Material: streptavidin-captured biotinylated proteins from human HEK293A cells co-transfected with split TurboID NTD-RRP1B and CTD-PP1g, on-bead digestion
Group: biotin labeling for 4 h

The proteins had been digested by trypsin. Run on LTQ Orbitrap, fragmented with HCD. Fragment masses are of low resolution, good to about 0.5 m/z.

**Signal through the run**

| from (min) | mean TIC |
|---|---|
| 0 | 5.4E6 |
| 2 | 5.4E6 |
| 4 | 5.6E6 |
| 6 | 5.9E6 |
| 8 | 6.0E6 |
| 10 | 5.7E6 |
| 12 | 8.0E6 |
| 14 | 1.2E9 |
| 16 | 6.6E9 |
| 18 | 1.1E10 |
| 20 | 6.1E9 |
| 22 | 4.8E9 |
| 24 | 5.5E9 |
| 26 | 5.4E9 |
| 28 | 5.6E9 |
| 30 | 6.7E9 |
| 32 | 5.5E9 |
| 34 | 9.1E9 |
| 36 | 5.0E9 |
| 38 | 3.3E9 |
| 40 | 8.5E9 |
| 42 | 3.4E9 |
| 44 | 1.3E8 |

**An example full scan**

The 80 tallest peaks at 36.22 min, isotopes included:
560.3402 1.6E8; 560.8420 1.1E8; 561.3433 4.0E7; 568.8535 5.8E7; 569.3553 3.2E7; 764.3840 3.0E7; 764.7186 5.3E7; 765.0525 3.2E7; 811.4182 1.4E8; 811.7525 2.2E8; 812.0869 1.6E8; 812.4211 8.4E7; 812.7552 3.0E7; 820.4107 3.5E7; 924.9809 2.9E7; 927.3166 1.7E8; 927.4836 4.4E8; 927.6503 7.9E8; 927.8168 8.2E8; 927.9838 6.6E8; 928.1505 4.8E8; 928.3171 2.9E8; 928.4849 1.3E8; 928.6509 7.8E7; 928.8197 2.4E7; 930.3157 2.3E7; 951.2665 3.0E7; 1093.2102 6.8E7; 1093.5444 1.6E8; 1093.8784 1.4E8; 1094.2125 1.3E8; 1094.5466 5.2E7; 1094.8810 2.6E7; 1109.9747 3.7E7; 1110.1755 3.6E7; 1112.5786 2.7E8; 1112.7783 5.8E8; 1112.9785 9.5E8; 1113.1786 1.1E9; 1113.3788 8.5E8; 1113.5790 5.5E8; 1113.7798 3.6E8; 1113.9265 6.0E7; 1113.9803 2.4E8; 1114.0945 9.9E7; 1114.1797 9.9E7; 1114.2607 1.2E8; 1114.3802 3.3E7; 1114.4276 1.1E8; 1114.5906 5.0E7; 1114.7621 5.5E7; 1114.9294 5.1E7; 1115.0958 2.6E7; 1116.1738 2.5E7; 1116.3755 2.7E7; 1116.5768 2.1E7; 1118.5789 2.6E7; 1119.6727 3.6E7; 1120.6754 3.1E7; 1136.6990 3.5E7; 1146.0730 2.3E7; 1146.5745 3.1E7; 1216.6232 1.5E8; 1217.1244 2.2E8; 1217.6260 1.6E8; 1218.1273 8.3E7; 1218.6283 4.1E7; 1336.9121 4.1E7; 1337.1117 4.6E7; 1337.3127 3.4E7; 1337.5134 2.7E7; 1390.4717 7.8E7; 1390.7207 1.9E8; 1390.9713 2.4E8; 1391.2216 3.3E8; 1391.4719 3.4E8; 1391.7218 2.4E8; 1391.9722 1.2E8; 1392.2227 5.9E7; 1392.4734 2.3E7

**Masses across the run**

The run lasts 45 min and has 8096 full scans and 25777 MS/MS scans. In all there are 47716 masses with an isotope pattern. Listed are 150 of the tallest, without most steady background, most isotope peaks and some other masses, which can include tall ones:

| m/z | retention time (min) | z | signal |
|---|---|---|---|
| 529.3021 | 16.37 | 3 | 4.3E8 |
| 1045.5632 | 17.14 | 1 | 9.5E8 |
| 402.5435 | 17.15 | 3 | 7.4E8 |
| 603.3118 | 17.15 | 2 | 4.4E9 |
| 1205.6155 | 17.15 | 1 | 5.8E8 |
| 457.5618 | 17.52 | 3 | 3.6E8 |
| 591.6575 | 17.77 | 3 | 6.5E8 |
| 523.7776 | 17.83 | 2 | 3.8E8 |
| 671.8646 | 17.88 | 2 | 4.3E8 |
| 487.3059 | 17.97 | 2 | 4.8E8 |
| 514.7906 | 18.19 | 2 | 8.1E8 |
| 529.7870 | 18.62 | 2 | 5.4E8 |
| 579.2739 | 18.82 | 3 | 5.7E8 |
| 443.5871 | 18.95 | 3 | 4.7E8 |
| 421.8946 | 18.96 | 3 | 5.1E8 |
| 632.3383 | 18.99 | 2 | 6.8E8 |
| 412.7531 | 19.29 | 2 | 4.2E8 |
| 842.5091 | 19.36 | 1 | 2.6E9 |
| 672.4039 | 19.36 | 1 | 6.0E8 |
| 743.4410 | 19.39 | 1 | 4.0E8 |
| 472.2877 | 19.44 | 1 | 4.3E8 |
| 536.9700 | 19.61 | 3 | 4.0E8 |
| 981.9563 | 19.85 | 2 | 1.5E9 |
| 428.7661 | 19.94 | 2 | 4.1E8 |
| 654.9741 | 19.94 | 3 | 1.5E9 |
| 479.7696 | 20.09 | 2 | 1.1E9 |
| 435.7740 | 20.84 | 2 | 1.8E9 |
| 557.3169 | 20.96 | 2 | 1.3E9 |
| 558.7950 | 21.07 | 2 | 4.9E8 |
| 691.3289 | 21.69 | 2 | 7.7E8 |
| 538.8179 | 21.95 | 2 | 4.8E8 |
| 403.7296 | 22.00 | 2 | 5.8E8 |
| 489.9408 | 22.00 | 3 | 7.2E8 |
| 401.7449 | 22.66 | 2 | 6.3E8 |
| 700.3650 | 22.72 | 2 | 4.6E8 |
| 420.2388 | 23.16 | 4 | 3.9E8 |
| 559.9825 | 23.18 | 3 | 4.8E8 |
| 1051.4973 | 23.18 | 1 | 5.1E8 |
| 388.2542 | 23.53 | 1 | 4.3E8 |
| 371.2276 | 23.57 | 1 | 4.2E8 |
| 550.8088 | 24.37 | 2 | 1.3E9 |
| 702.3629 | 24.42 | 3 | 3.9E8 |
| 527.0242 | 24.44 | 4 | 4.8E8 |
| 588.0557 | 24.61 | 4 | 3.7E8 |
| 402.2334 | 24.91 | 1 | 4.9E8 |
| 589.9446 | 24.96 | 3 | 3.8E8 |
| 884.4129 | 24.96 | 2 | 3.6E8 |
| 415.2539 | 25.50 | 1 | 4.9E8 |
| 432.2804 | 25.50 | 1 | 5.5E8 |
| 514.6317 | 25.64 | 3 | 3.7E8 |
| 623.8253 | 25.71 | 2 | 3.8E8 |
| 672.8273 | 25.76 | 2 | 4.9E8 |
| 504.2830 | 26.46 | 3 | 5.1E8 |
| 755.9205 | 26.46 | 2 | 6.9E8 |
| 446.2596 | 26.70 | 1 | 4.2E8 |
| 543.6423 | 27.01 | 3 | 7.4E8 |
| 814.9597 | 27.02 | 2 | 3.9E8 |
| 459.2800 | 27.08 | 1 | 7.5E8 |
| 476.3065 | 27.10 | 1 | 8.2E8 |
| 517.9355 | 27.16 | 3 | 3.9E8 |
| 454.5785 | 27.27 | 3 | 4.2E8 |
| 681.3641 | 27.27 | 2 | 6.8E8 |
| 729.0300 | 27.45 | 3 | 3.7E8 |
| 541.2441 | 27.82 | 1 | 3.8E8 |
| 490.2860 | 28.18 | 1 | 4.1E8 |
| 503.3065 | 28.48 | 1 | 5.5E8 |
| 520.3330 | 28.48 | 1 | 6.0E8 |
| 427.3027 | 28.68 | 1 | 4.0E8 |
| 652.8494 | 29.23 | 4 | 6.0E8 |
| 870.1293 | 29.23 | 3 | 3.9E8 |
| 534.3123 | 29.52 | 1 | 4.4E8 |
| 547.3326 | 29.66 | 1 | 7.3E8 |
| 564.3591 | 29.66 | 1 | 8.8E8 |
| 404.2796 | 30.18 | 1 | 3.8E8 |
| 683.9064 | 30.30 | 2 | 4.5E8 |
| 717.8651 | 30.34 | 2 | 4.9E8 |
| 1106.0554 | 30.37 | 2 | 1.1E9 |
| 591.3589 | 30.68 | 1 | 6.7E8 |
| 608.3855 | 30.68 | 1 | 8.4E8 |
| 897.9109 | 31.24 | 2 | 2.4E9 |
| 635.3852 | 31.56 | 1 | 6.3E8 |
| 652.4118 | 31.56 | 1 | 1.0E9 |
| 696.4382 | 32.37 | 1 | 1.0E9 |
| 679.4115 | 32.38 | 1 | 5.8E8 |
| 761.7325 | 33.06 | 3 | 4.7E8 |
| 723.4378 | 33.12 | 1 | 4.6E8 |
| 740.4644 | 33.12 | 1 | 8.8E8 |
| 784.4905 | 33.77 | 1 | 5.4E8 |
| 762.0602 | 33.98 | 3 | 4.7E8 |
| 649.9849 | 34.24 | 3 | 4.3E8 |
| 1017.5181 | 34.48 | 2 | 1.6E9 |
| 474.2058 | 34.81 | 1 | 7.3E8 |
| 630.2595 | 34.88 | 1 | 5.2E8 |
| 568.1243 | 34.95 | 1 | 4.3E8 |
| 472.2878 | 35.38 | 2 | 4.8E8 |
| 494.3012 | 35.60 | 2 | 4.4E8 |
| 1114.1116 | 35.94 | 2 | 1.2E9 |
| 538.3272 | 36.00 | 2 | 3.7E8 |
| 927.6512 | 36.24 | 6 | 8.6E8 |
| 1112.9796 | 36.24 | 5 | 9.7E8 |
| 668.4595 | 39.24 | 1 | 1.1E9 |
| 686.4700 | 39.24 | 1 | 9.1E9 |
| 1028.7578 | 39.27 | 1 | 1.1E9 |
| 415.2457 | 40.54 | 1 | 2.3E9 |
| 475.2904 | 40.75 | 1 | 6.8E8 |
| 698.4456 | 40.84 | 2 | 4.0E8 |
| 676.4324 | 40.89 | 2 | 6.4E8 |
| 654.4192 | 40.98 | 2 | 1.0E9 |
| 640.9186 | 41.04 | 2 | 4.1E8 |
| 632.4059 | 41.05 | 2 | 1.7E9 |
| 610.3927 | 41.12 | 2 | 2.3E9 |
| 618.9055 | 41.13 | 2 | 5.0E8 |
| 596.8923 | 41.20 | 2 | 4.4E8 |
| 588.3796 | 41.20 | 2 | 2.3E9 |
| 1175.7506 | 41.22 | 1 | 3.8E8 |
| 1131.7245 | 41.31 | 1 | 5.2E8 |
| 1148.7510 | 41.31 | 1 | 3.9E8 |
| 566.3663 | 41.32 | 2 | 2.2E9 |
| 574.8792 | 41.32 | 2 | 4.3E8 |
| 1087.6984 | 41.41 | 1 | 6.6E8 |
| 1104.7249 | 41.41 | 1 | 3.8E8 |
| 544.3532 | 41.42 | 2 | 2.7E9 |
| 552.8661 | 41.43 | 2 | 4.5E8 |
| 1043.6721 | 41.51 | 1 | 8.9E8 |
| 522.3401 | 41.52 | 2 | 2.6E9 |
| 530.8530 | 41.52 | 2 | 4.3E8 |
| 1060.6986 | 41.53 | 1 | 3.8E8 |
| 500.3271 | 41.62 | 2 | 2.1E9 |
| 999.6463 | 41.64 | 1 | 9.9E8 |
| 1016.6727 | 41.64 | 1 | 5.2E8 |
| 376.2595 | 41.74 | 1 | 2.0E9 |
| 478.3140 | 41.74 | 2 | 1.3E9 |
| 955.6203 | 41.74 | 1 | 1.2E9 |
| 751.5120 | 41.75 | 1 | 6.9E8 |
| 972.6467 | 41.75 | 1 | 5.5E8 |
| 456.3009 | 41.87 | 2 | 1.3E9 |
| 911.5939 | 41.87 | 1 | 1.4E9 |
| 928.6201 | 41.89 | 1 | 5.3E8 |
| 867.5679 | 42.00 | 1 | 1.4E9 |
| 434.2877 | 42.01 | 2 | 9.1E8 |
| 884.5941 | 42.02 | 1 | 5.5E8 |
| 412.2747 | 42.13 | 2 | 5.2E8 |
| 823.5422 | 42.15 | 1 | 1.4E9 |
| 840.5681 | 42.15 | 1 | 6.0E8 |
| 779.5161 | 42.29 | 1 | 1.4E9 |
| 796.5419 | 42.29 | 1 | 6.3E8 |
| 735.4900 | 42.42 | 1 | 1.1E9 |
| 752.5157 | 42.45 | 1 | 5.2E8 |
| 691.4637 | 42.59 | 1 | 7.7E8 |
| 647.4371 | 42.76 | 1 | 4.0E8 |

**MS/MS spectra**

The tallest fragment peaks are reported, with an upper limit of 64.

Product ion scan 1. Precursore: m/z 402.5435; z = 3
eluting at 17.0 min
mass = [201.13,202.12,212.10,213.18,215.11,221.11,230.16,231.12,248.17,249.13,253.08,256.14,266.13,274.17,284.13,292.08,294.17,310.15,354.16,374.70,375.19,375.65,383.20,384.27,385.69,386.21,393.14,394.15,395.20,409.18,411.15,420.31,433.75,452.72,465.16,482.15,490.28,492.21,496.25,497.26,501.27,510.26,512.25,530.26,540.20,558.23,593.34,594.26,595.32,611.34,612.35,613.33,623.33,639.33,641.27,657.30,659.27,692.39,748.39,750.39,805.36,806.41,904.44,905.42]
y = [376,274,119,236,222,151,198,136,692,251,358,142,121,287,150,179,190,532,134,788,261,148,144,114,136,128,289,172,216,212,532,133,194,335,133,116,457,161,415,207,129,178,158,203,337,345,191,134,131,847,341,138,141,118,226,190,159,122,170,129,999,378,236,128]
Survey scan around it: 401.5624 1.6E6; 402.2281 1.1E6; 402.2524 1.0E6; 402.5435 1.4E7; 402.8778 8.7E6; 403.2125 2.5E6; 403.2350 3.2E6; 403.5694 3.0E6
Interpreted peaks: y7 (805.36), y5 (611.34), y6^2+ (374.70), y2 (248.17), y4 (496.25), y7 13C (806.41), y5 13C (612.35), y8^2+ (452.72), a3 (274.17), y8 (904.44), y3 (395.20), b10^2+ (530.26), y6 (748.39), b3-H2O (284.13), b4-H2O (383.20), y8 13C (905.42)
Ranking:
#1 STLVGHDTFTK (high, 99%)

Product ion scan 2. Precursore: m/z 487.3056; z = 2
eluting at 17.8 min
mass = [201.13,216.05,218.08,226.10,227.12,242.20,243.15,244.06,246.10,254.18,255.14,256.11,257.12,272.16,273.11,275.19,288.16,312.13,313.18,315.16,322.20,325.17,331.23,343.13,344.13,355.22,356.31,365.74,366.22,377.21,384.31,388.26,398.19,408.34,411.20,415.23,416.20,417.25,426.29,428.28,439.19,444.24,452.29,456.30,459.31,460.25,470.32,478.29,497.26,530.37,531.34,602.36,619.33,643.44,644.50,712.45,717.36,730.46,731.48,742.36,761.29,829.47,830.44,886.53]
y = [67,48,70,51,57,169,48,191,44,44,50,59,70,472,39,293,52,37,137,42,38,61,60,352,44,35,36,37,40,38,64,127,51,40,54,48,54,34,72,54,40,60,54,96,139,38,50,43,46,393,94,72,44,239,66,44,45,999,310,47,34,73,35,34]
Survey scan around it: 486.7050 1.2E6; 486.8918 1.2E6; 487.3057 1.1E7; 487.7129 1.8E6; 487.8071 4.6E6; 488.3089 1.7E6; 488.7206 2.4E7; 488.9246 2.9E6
Interpreted peaks: y7 (730.46), y5 (530.37), y7 13C (731.48), y2 (275.19), y6 (643.44), b3 (244.06), y4 (459.31), b4-H2O (313.18), y3 (388.26), y5 13C (531.34), y8 (829.47), b5-H2O (426.29), y6 13C (644.50), b5 (444.24), b4 (331.23), a5 (416.20), b3-H2O (226.10), a3 (216.05), b6-H2O (497.26), y7-H2O (712.45), y4 13C (460.25), y8 13C (830.44), y9 (886.53)
Ranking:
#1 SGVSLAALKK (high, 99%)

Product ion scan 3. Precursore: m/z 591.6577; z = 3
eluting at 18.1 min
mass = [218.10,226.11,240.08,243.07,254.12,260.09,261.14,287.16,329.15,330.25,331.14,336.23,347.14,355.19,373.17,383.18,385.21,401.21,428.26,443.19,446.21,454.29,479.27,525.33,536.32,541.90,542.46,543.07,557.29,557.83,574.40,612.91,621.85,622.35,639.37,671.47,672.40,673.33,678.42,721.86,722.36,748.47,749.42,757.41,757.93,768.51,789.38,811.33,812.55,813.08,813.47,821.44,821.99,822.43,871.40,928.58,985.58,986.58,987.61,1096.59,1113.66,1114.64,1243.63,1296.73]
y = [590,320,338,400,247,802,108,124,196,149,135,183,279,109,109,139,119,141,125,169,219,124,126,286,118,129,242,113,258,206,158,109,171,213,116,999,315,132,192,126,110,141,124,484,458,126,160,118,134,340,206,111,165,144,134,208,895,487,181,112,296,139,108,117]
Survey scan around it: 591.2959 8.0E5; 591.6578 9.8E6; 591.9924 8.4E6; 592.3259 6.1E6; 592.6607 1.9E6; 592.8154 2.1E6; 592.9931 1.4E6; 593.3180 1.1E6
Interpreted peaks: y6 (671.47), y10 (985.58), b2 (260.09), y2 (218.10), y10 13C (986.58), y15^2+ (757.41), b2-NH3 (243.07), y6 13C (672.40), y11 (1113.66), y3 (347.14), y4 (446.21), y12^2+ (622.35), y9 (928.58), y11^2+ (557.83), y3-H2O or y10^3+ (329.15), y13^2+ (678.42), y6^2+ (336.23), y5 (574.40), y15-H2O^2+ (748.47), y11 13C (1114.64), y8 (871.40), y16-H2O^2+ (812.55), y14^2+ (721.86), y4-H2O (428.26), y11-NH3 (1096.59), y16^2+ (821.44)
Ranking:
#1 MQASIEKGGSLPKVEAK (high, 99%)

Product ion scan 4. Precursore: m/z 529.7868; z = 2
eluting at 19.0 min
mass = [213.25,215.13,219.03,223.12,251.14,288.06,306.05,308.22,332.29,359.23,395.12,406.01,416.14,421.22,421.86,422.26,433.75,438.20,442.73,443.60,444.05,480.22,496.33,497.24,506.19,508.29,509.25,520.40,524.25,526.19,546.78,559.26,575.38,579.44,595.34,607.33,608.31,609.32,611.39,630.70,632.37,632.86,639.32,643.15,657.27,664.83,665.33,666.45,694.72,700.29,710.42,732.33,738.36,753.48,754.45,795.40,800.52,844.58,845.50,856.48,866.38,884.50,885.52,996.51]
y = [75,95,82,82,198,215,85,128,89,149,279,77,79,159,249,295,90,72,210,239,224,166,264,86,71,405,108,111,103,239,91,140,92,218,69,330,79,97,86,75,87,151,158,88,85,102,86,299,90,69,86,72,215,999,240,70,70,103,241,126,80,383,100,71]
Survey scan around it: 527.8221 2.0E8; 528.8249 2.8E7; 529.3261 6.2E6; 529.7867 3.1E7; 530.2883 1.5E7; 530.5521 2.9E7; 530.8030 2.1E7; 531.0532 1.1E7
Interpreted peaks: y7 (753.48), y8 (884.50), y6 (666.45), y4 (496.33), y7 13C (754.45), b3-H2O (288.06), y8^2+ (442.73), y3 (359.23), y8 13C (885.52), y5 (609.32), y4 13C (497.24), b3 (306.05), b8-H2O (795.40), b7 (700.29)
Ranking:
#1 SSMSGLHLVK (high, 99%)

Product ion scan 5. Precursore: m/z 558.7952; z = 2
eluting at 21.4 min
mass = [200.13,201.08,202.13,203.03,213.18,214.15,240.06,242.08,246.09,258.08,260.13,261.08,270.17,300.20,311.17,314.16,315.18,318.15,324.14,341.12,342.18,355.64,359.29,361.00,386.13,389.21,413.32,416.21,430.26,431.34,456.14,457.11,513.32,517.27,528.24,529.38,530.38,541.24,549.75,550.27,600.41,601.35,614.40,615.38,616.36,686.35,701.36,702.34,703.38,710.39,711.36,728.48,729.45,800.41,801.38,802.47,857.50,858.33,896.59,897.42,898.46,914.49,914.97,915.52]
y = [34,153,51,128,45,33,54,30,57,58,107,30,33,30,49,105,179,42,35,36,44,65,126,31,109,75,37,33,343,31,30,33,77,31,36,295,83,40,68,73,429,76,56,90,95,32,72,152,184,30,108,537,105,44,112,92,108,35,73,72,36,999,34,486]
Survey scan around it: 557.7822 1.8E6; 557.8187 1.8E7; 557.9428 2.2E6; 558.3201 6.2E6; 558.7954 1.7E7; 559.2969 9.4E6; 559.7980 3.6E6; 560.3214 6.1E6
Interpreted peaks: y9 (914.49), y7 (728.48), y6 (600.41), y4 (430.26), y5 (529.38), b2 (203.03), y3 (359.29), y7-NH3 (711.36), y8 (857.50), b3 (260.13), y7 13C (729.45), y5 13C (530.38), y6 13C (601.35), b4 (389.21), y9-H2O (896.59), y2 (246.09), y4-NH3 (413.32), y8 13C (858.33), b5 (517.27), y4 13C (431.34), b3-H2O (242.08)
Ranking:
#1 AMGEQAVALAR (high, 99%)

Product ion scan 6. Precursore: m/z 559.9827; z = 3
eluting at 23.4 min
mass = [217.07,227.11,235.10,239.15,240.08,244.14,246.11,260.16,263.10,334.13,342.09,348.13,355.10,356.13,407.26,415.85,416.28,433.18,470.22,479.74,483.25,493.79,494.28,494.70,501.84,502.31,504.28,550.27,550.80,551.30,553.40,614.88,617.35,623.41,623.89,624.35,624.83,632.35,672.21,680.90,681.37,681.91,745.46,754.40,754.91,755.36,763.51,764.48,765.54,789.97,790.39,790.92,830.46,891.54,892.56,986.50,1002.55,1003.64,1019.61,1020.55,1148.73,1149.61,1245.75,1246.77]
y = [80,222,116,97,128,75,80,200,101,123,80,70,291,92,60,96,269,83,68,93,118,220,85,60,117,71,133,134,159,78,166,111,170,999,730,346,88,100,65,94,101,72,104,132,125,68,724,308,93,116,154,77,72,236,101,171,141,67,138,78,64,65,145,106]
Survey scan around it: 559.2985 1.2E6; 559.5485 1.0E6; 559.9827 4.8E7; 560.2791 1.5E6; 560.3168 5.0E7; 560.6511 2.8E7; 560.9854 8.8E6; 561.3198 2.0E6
Interpreted peaks: y11^2+ (623.41), y7 (763.51), y7 13C (764.48), y4 (416.28), y8 (891.54), y2 (260.16), y5 (553.40), y14^2+ (790.39), y11 (1245.75), y9 (1019.61), y13^2+ (754.40), y11 13C (1246.77), y12^2+ (681.37), y8 13C (892.56), b4 (433.18), y9 13C (1020.55), y10 (1148.73)
Ranking:
#1 VAFDPEQKPLHGVLK (high, 99%)

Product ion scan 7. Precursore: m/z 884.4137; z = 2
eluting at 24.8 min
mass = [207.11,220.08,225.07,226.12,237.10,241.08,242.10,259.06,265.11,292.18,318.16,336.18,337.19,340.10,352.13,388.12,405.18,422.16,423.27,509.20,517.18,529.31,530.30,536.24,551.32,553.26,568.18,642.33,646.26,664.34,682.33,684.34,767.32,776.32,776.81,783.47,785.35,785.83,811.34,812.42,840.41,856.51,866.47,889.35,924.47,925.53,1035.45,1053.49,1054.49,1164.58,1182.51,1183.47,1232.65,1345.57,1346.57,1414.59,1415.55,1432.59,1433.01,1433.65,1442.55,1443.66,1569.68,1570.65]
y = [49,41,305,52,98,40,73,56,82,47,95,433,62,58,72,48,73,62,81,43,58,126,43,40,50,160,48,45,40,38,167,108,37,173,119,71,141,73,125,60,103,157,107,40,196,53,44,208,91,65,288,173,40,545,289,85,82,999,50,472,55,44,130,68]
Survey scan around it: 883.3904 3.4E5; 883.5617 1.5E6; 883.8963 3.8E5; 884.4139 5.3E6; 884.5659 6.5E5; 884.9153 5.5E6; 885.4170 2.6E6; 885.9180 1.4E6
Interpreted peaks: y11 (1432.59), y10 (1345.57), b3 (336.18), y10 13C (1346.57), y9 (1182.51), y8 (1053.49), y7 (924.47), y9 13C (1183.47), y12-H2O^2+ (776.32), y5 (682.33), y4 (553.26), y12^2+ (785.35), y12 (1569.68), y6 (811.34), b3-H2O (318.16), y8 13C (1054.49), y11-H2O (1414.59), b4 (423.27), b4-H2O (405.18), y12 13C (1570.65), y9-H2O (1164.58), y3-NH3 (422.16), y6 13C (812.42), y2-NH3 (259.06), y7 13C (925.53), b5-H2O (568.18), y8-H2O (1035.45), y4-NH3 (536.24), y5-H2O (664.34)
Ranking:
#1 VVHSYEELEENYTR (high, 99%)

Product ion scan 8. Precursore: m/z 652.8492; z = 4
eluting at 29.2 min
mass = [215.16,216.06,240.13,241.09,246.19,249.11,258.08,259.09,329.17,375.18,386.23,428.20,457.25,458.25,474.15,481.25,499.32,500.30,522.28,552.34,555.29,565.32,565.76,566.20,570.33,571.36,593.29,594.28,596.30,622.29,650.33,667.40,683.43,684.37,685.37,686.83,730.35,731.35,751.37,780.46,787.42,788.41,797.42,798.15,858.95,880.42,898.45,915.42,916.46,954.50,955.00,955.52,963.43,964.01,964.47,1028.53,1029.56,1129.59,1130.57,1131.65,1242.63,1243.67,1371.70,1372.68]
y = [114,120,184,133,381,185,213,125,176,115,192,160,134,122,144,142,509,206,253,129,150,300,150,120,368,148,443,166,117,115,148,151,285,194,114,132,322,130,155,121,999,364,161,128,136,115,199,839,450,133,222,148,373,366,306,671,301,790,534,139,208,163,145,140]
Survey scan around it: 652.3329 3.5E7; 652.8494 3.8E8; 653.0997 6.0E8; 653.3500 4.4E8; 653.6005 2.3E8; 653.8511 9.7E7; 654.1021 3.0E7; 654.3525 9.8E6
Interpreted peaks: y7 (787.42), y8 (915.42), y10 (1129.59), y9 (1028.53), y10 13C (1130.57), y8 13C (916.46), y5 (593.29), y2 (246.19), y17^2+ (963.43), b6 (570.33), y7 13C (788.41), y6 (730.35), y9 13C (1029.56), y10^2+ (565.32), b7 (683.43), y4 (522.28), y11 (1242.63), y8-NH3 (898.45), y5 13C (594.28), y11 13C (1243.67), y13^2+ (751.37), b11^2+ (555.29), b6 13C (571.36), y12 (1371.70), y12 13C (1372.68), y17-H2O^2+ (954.50), y12^2+ (686.83), y6 13C (731.35), b6-H2O (552.34), b8 (780.46), y3 (375.18)
Ranking:
#1 IAAGEKIPLSQEEITLQGHAFEAR (high, 99%)

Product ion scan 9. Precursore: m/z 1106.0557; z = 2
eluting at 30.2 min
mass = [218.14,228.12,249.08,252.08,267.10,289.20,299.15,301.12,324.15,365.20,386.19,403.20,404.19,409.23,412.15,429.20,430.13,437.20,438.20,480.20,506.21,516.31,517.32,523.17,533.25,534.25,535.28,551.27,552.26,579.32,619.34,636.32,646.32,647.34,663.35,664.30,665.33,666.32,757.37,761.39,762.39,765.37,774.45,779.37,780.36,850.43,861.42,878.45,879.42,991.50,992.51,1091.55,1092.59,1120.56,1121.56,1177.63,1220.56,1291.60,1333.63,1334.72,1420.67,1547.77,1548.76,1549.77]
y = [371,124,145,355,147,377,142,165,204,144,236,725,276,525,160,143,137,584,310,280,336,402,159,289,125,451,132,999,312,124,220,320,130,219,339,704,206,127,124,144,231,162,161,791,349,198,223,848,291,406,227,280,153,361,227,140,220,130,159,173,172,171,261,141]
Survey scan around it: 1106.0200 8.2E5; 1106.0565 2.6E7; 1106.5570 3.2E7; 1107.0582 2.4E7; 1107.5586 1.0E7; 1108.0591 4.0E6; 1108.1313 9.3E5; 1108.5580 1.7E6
Interpreted peaks: b5 (551.27), b8 (878.45), b7 (779.37), y4 (403.20), b6 (664.30), b4 (437.20), a4 (409.23), b5-NH3 (534.25), b9 (991.50), y5 (516.31), y3 (289.20), y2 (218.14), b10 (1120.56), b7 13C (780.36), y6 (663.35), a6 (636.32), b5 13C (552.26), b8 13C (879.42), a5 (523.17), y10 (1091.55), y4 13C (404.19), b14 (1548.76), y4-NH3 (386.19), b7-NH3 (762.39), b10 13C (1121.56), b9 13C (992.51), b8-NH3 (861.42), y11 (1220.56), b6-NH3 (647.34), b6 13C (665.33), a8 (850.43), b13 (1420.67), y14 (1547.77), y7-NH3 or y14^2+ (774.45), y5 13C (517.32), y12 (1333.63), y10 13C (1092.59), b7-H2O (761.39), b14 13C (1549.77), b11 (1177.63), b5-NH3 13C (535.28), b6-H2O or y6-NH3 (646.32), b12 (1291.60), b5-H2O (533.25)
Ranking:
#1 LGEHNIDVLEGNEQFINAAK (high, 99%)

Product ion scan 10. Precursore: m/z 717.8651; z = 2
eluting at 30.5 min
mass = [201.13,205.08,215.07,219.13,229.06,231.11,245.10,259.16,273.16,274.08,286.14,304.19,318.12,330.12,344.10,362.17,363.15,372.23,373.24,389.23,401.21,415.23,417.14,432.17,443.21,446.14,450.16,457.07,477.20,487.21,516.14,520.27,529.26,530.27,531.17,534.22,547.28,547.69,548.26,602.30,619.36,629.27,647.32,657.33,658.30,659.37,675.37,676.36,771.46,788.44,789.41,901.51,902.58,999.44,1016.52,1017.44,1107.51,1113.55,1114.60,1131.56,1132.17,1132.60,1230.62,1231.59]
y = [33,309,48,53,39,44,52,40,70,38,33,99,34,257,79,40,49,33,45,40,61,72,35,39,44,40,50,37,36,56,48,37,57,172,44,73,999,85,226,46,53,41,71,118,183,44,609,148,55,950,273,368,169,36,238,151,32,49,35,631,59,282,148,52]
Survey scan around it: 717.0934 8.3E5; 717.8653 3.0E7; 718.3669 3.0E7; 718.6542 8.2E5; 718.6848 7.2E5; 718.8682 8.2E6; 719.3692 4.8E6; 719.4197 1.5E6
Interpreted peaks: y5 (547.28), y7 (788.44), y10 (1131.56), y6 (675.37), y8 (901.51), b2 (205.08), y7 13C (789.41), y9 (1016.52), y6-NH3 (658.30), y5-NH3 (530.27), y8 13C (902.58), y9 13C (1017.44), y11 (1230.62), y6 13C (676.36), y6-H2O (657.33), b3 (304.19), b5 (534.22), b6 (647.32), b4-H2O (401.21), y5-H2O (529.26), y7-NH3 (771.46), a6 (619.36), y11 13C (1231.59), y4 (450.16), y3 (363.15), y10-H2O (1113.55), b5-H2O (516.14), y6-NH3 13C (659.37), y5-NH3 13C (531.17), b6-H2O (629.27), y2-NH3 (259.16), y4-H2O (432.17), y9-NH3 (999.44), b3-H2O (286.14)
Ranking:
#1 GFVDDIIQPSSTR (high, 99%)

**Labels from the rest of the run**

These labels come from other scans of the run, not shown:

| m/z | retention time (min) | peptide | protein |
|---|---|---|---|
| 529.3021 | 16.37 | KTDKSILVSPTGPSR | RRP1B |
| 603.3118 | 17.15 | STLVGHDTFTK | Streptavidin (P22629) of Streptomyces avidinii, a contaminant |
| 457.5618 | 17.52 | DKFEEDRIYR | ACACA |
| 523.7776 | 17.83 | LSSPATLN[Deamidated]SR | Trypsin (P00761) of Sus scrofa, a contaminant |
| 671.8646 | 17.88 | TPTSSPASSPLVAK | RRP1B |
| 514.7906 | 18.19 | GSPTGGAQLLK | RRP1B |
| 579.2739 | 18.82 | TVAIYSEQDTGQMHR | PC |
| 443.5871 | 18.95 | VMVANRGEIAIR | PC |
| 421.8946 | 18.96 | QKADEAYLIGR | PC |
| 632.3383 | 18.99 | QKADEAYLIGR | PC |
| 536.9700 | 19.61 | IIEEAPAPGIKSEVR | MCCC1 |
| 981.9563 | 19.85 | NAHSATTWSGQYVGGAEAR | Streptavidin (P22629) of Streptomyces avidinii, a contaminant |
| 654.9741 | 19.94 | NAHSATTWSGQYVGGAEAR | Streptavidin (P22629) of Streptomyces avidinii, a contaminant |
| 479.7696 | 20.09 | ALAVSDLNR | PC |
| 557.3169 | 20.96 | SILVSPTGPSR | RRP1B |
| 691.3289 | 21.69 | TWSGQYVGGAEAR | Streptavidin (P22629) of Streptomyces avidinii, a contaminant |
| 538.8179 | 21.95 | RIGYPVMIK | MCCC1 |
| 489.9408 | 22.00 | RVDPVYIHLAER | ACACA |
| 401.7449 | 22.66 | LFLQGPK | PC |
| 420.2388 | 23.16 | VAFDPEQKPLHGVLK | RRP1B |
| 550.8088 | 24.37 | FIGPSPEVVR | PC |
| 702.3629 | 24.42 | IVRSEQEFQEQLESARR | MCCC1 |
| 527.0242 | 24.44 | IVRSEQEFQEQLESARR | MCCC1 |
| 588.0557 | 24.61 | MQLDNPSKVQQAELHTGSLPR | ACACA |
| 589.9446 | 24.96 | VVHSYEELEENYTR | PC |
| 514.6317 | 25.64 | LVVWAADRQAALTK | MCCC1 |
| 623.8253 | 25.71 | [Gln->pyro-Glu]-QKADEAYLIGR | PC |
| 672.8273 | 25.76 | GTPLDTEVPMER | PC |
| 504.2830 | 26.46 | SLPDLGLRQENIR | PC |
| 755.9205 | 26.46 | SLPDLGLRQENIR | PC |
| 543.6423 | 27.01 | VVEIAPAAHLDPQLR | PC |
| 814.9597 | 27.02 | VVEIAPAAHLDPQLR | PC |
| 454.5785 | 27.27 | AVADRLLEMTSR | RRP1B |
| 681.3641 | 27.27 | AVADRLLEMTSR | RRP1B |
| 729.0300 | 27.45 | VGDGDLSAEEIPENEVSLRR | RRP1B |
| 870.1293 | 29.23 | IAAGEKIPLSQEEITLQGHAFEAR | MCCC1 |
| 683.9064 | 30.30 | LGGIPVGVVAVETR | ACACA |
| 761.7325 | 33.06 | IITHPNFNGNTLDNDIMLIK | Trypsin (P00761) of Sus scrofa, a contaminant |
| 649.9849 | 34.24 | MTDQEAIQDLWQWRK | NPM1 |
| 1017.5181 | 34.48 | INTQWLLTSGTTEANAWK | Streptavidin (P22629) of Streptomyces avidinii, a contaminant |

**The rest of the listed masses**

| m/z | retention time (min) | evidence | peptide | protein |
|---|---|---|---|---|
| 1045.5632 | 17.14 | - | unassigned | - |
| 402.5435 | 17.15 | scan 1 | STLVGHDTFTK | Streptavidin (P22629) of Streptomyces avidinii, a contaminant |
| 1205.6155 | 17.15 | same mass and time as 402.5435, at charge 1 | STLVGHDTFTK | Streptavidin (P22629) of Streptomyces avidinii, a contaminant |
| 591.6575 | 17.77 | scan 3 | MQASIEKGGSLPKVEAK | NPM1 |
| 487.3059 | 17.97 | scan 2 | SGVSLAALKK | H1-4 (or a close relative) |
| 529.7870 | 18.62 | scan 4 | SSMSGLHLVK | ACACA |
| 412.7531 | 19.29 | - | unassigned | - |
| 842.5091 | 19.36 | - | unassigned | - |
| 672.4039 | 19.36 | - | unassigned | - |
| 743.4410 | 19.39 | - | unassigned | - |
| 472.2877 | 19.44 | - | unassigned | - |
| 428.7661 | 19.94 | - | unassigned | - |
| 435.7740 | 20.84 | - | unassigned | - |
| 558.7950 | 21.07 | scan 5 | AMGEQAVALAR | PCCA |
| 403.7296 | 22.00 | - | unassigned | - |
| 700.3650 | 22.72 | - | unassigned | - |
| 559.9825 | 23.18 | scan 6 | VAFDPEQKPLHGVLK | RRP1B |
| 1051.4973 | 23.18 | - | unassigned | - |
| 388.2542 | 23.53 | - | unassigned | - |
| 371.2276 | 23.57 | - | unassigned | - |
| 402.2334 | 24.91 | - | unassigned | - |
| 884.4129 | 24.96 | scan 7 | VVHSYEELEENYTR | PC |
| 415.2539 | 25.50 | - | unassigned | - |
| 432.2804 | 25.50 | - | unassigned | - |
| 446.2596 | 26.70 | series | probably an ethoxylated polymer, in a series 44.026 Da apart in neutral mass | - |
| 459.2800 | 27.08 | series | probably an ethoxylated polymer, in a series 44.026 Da apart in neutral mass | - |
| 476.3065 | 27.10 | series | probably an ethoxylated polymer, in a series 44.026 Da apart in neutral mass | - |
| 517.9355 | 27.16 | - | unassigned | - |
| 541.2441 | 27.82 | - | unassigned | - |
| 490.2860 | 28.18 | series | probably an ethoxylated polymer, in a series 44.026 Da apart in neutral mass | - |
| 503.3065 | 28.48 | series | probably an ethoxylated polymer, in a series 44.026 Da apart in neutral mass | - |
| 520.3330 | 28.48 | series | probably an ethoxylated polymer, in a series 44.026 Da apart in neutral mass | - |
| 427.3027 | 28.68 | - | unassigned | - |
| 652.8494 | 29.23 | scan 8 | IAAGEKIPLSQEEITLQGHAFEAR | MCCC1 |
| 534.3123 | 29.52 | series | probably an ethoxylated polymer, in a series 44.026 Da apart in neutral mass | - |
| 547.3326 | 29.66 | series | probably an ethoxylated polymer, in a series 44.026 Da apart in neutral mass | - |
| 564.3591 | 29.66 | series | probably an ethoxylated polymer, in a series 44.026 Da apart in neutral mass | - |
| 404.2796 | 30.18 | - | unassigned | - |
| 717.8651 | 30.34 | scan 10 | GFVDDIIQPSSTR | PCCB |
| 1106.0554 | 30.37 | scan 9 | LGEHNIDVLEGNEQFINAAK | Trypsin (P00761) of Sus scrofa, a contaminant |
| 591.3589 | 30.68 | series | probably an ethoxylated polymer, in a series 44.026 Da apart in neutral mass | - |
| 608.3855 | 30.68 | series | probably an ethoxylated polymer, in a series 44.026 Da apart in neutral mass | - |
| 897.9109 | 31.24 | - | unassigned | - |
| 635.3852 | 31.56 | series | probably an ethoxylated polymer, in a series 44.026 Da apart in neutral mass | - |
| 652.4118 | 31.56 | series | probably an ethoxylated polymer, in a series 44.026 Da apart in neutral mass | - |
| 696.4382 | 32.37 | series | probably an ethoxylated polymer, in a series 44.026 Da apart in neutral mass | - |
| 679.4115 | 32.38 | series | probably an ethoxylated polymer, in a series 44.026 Da apart in neutral mass | - |
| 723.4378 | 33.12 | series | probably an ethoxylated polymer, in a series 44.026 Da apart in neutral mass | - |
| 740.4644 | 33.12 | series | probably an ethoxylated polymer, in a series 44.026 Da apart in neutral mass | - |
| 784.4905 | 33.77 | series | probably an ethoxylated polymer, in a series 44.026 Da apart in neutral mass | - |
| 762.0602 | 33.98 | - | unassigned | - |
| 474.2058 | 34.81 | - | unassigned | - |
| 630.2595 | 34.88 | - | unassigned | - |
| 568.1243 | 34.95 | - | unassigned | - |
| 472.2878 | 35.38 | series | probably an ethoxylated polymer, in a series 44.026 Da apart in neutral mass | - |
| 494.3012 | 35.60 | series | probably an ethoxylated polymer, in a series 44.026 Da apart in neutral mass | - |
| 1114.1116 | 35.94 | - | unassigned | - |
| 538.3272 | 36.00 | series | probably an ethoxylated polymer, in a series 44.026 Da apart in neutral mass | - |
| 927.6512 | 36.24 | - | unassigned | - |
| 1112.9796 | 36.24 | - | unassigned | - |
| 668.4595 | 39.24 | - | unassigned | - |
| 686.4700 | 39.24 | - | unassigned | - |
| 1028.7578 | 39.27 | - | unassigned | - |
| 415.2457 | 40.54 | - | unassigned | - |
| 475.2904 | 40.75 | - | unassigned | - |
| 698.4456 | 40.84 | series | probably an ethoxylated polymer, in a series 44.026 Da apart in neutral mass | - |
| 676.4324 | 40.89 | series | probably an ethoxylated polymer, in a series 44.026 Da apart in neutral mass | - |
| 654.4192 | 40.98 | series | probably an ethoxylated polymer, in a series 44.026 Da apart in neutral mass | - |
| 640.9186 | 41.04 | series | probably an ethoxylated polymer, in a series 44.026 Da apart in neutral mass | - |
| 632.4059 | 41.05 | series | probably an ethoxylated polymer, in a series 44.026 Da apart in neutral mass | - |
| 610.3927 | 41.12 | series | probably an ethoxylated polymer, in a series 44.026 Da apart in neutral mass | - |
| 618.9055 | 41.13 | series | probably an ethoxylated polymer, in a series 44.026 Da apart in neutral mass | - |
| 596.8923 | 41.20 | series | probably an ethoxylated polymer, in a series 44.026 Da apart in neutral mass | - |
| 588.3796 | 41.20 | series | probably an ethoxylated polymer, in a series 44.026 Da apart in neutral mass | - |
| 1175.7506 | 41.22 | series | probably an ethoxylated polymer, in a series 44.026 Da apart in neutral mass | - |
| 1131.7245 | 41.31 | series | probably an ethoxylated polymer, in a series 44.026 Da apart in neutral mass | - |
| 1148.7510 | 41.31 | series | probably an ethoxylated polymer, in a series 44.026 Da apart in neutral mass | - |
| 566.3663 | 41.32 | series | probably an ethoxylated polymer, in a series 44.026 Da apart in neutral mass | - |
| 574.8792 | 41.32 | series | probably an ethoxylated polymer, in a series 44.026 Da apart in neutral mass | - |
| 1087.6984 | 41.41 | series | probably an ethoxylated polymer, in a series 44.026 Da apart in neutral mass | - |
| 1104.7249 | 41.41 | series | probably an ethoxylated polymer, in a series 44.026 Da apart in neutral mass | - |
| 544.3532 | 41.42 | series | probably an ethoxylated polymer, in a series 44.026 Da apart in neutral mass | - |
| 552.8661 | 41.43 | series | probably an ethoxylated polymer, in a series 44.026 Da apart in neutral mass | - |
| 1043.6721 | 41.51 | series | probably an ethoxylated polymer, in a series 44.026 Da apart in neutral mass | - |
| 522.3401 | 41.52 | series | probably an ethoxylated polymer, in a series 44.026 Da apart in neutral mass | - |
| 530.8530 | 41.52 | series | probably an ethoxylated polymer, in a series 44.026 Da apart in neutral mass | - |
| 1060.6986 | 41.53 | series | probably an ethoxylated polymer, in a series 44.026 Da apart in neutral mass | - |
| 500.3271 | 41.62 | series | probably an ethoxylated polymer, in a series 44.026 Da apart in neutral mass | - |
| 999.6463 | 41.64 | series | probably an ethoxylated polymer, in a series 44.026 Da apart in neutral mass | - |
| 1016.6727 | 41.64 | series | probably an ethoxylated polymer, in a series 44.026 Da apart in neutral mass | - |
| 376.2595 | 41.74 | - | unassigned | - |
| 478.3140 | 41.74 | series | probably an ethoxylated polymer, in a series 44.026 Da apart in neutral mass | - |
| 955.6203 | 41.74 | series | probably an ethoxylated polymer, in a series 44.026 Da apart in neutral mass | - |
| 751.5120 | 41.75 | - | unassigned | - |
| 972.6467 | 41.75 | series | probably an ethoxylated polymer, in a series 44.026 Da apart in neutral mass | - |
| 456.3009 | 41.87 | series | probably an ethoxylated polymer, in a series 44.026 Da apart in neutral mass | - |
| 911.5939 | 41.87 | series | probably an ethoxylated polymer, in a series 44.026 Da apart in neutral mass | - |
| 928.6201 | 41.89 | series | probably an ethoxylated polymer, in a series 44.026 Da apart in neutral mass | - |
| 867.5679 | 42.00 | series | probably an ethoxylated polymer, in a series 44.026 Da apart in neutral mass | - |
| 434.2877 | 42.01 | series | probably an ethoxylated polymer, in a series 44.026 Da apart in neutral mass | - |
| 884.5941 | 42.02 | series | probably an ethoxylated polymer, in a series 44.026 Da apart in neutral mass | - |
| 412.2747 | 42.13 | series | probably an ethoxylated polymer, in a series 44.026 Da apart in neutral mass | - |
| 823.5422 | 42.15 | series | probably an ethoxylated polymer, in a series 44.026 Da apart in neutral mass | - |
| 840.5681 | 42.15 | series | probably an ethoxylated polymer, in a series 44.026 Da apart in neutral mass | - |
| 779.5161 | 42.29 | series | probably an ethoxylated polymer, in a series 44.026 Da apart in neutral mass | - |
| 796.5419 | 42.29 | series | probably an ethoxylated polymer, in a series 44.026 Da apart in neutral mass | - |
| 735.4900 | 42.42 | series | probably an ethoxylated polymer, in a series 44.026 Da apart in neutral mass | - |
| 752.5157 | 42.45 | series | probably an ethoxylated polymer, in a series 44.026 Da apart in neutral mass | - |
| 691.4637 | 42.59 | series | probably an ethoxylated polymer, in a series 44.026 Da apart in neutral mass | - |
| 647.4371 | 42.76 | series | probably an ethoxylated polymer, in a series 44.026 Da apart in neutral mass | - |

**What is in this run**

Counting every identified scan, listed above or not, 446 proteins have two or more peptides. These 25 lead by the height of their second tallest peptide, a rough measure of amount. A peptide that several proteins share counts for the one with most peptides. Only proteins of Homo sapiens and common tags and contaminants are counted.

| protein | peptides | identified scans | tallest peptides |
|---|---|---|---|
| Trypsin (P00761, Sus scrofa), a common contaminant | 6 | 44 | 6.8E9 2.4E9 1.8E9 |
| Streptavidin (P22629, Streptomyces avidinii), a common contaminant | 17 | 73 | 4.4E9 1.6E9 1.5E9 |
| Pyruvate carboxylase, mitochondrial (PC, P11498) | 120 | 313 | 1.3E9 1.1E9 7.4E8 |
| Ribosomal RNA processing protein 1 homolog B (RRP1B, Q14684) | 79 | 230 | 1.3E9 8.1E8 6.8E8 |
| Nucleophosmin (NPM1, P06748) | 31 | 93 | 6.5E8 5.5E8 4.3E8 |
| Acetyl-CoA carboxylase 1 (ACACA, Q13085) | 161 | 301 | 7.2E8 5.4E8 4.5E8 |
| Methylcrotonoyl-CoA carboxylase subunit alpha, mitochondrial (MCCC1, Q96RQ3) | 70 | 193 | 6.0E8 4.8E8 4.8E8 |
| Propionyl-CoA carboxylase beta chain, mitochondrial (PCCB, P05166) | 29 | 72 | 4.9E8 3.6E8 2.2E8 |
| Propionyl-CoA carboxylase alpha chain, mitochondrial (PCCA, P05165) | 73 | 160 | 4.9E8 3.4E8 3.3E8 |
| Methylcrotonoyl-CoA carboxylase beta chain, mitochondrial (MCCC2, Q9HCC0) | 58 | 136 | 3.2E8 3.1E8 2.8E8 |
| Protein phosphatase inhibitor 2 (PPP1R2, P41236) | 20 | 46 | 2.4E8 2.0E8 1.8E8 |
| Histone H1.4 (H1-4, P10412) | 21 | 48 | 4.8E8 1.9E8 1.6E8 |
| Tubulin alpha-1B chain (TUBA1B, P68363) (or a close relative) | 20 | 43 | 2.1E8 1.8E8 9.8E7 |
| Tubulin beta-4B chain (TUBB4B, P68371) | 22 | 56 | 2.0E8 1.4E8 1.2E8 |
| Bifunctional ligase/repressor BirA (birA, P06709, Escherichia coli), a common contaminant | 13 | 31 | 1.7E8 1.4E8 7.3E7 |
| Treacle protein (TCOF1, Q13428) | 58 | 105 | 1.3E8 1.0E8 9.9E7 |
| Tubulin beta chain (TUBB, P07437) | 6 | 13 | 3.1E8 1.0E8 6.9E7 |
| Elongation factor 1-alpha 1 (EEF1A1, P68104) (or a close relative) | 16 | 36 | 1.3E8 8.8E7 3.7E7 |
| Large ribosomal subunit protein eL8 (RPL7A, P62424) | 12 | 19 | 7.3E7 6.5E7 5.0E7 |
| Heat shock 70 kDa protein 1A (HSPA1A, P0DMV8) | 42 | 76 | 1.3E8 6.4E7 6.3E7 |
| Large ribosomal subunit protein uL4 (RPL4, P36578) | 11 | 17 | 8.0E7 6.4E7 1.2E7 |
| ATP synthase F(1) complex subunit alpha, mitochondrial (ATP5F1A, P25705) | 32 | 49 | 8.9E7 5.9E7 5.0E7 |
| Histone H1.2 (H1-2, P16403) | 3 | 7 | 1.0E8 5.7E7 3.2E7 |
| Serine/threonine-protein phosphatase PP1-gamma catalytic subunit (PPP1CC, P36873) | 6 | 11 | 5.8E7 5.2E7 4.1E7 |
| Histone H3.3 (H3-3A, P84243) (or a close relative) | 7 | 11 | 1.0E8 4.9E7 2.8E7 |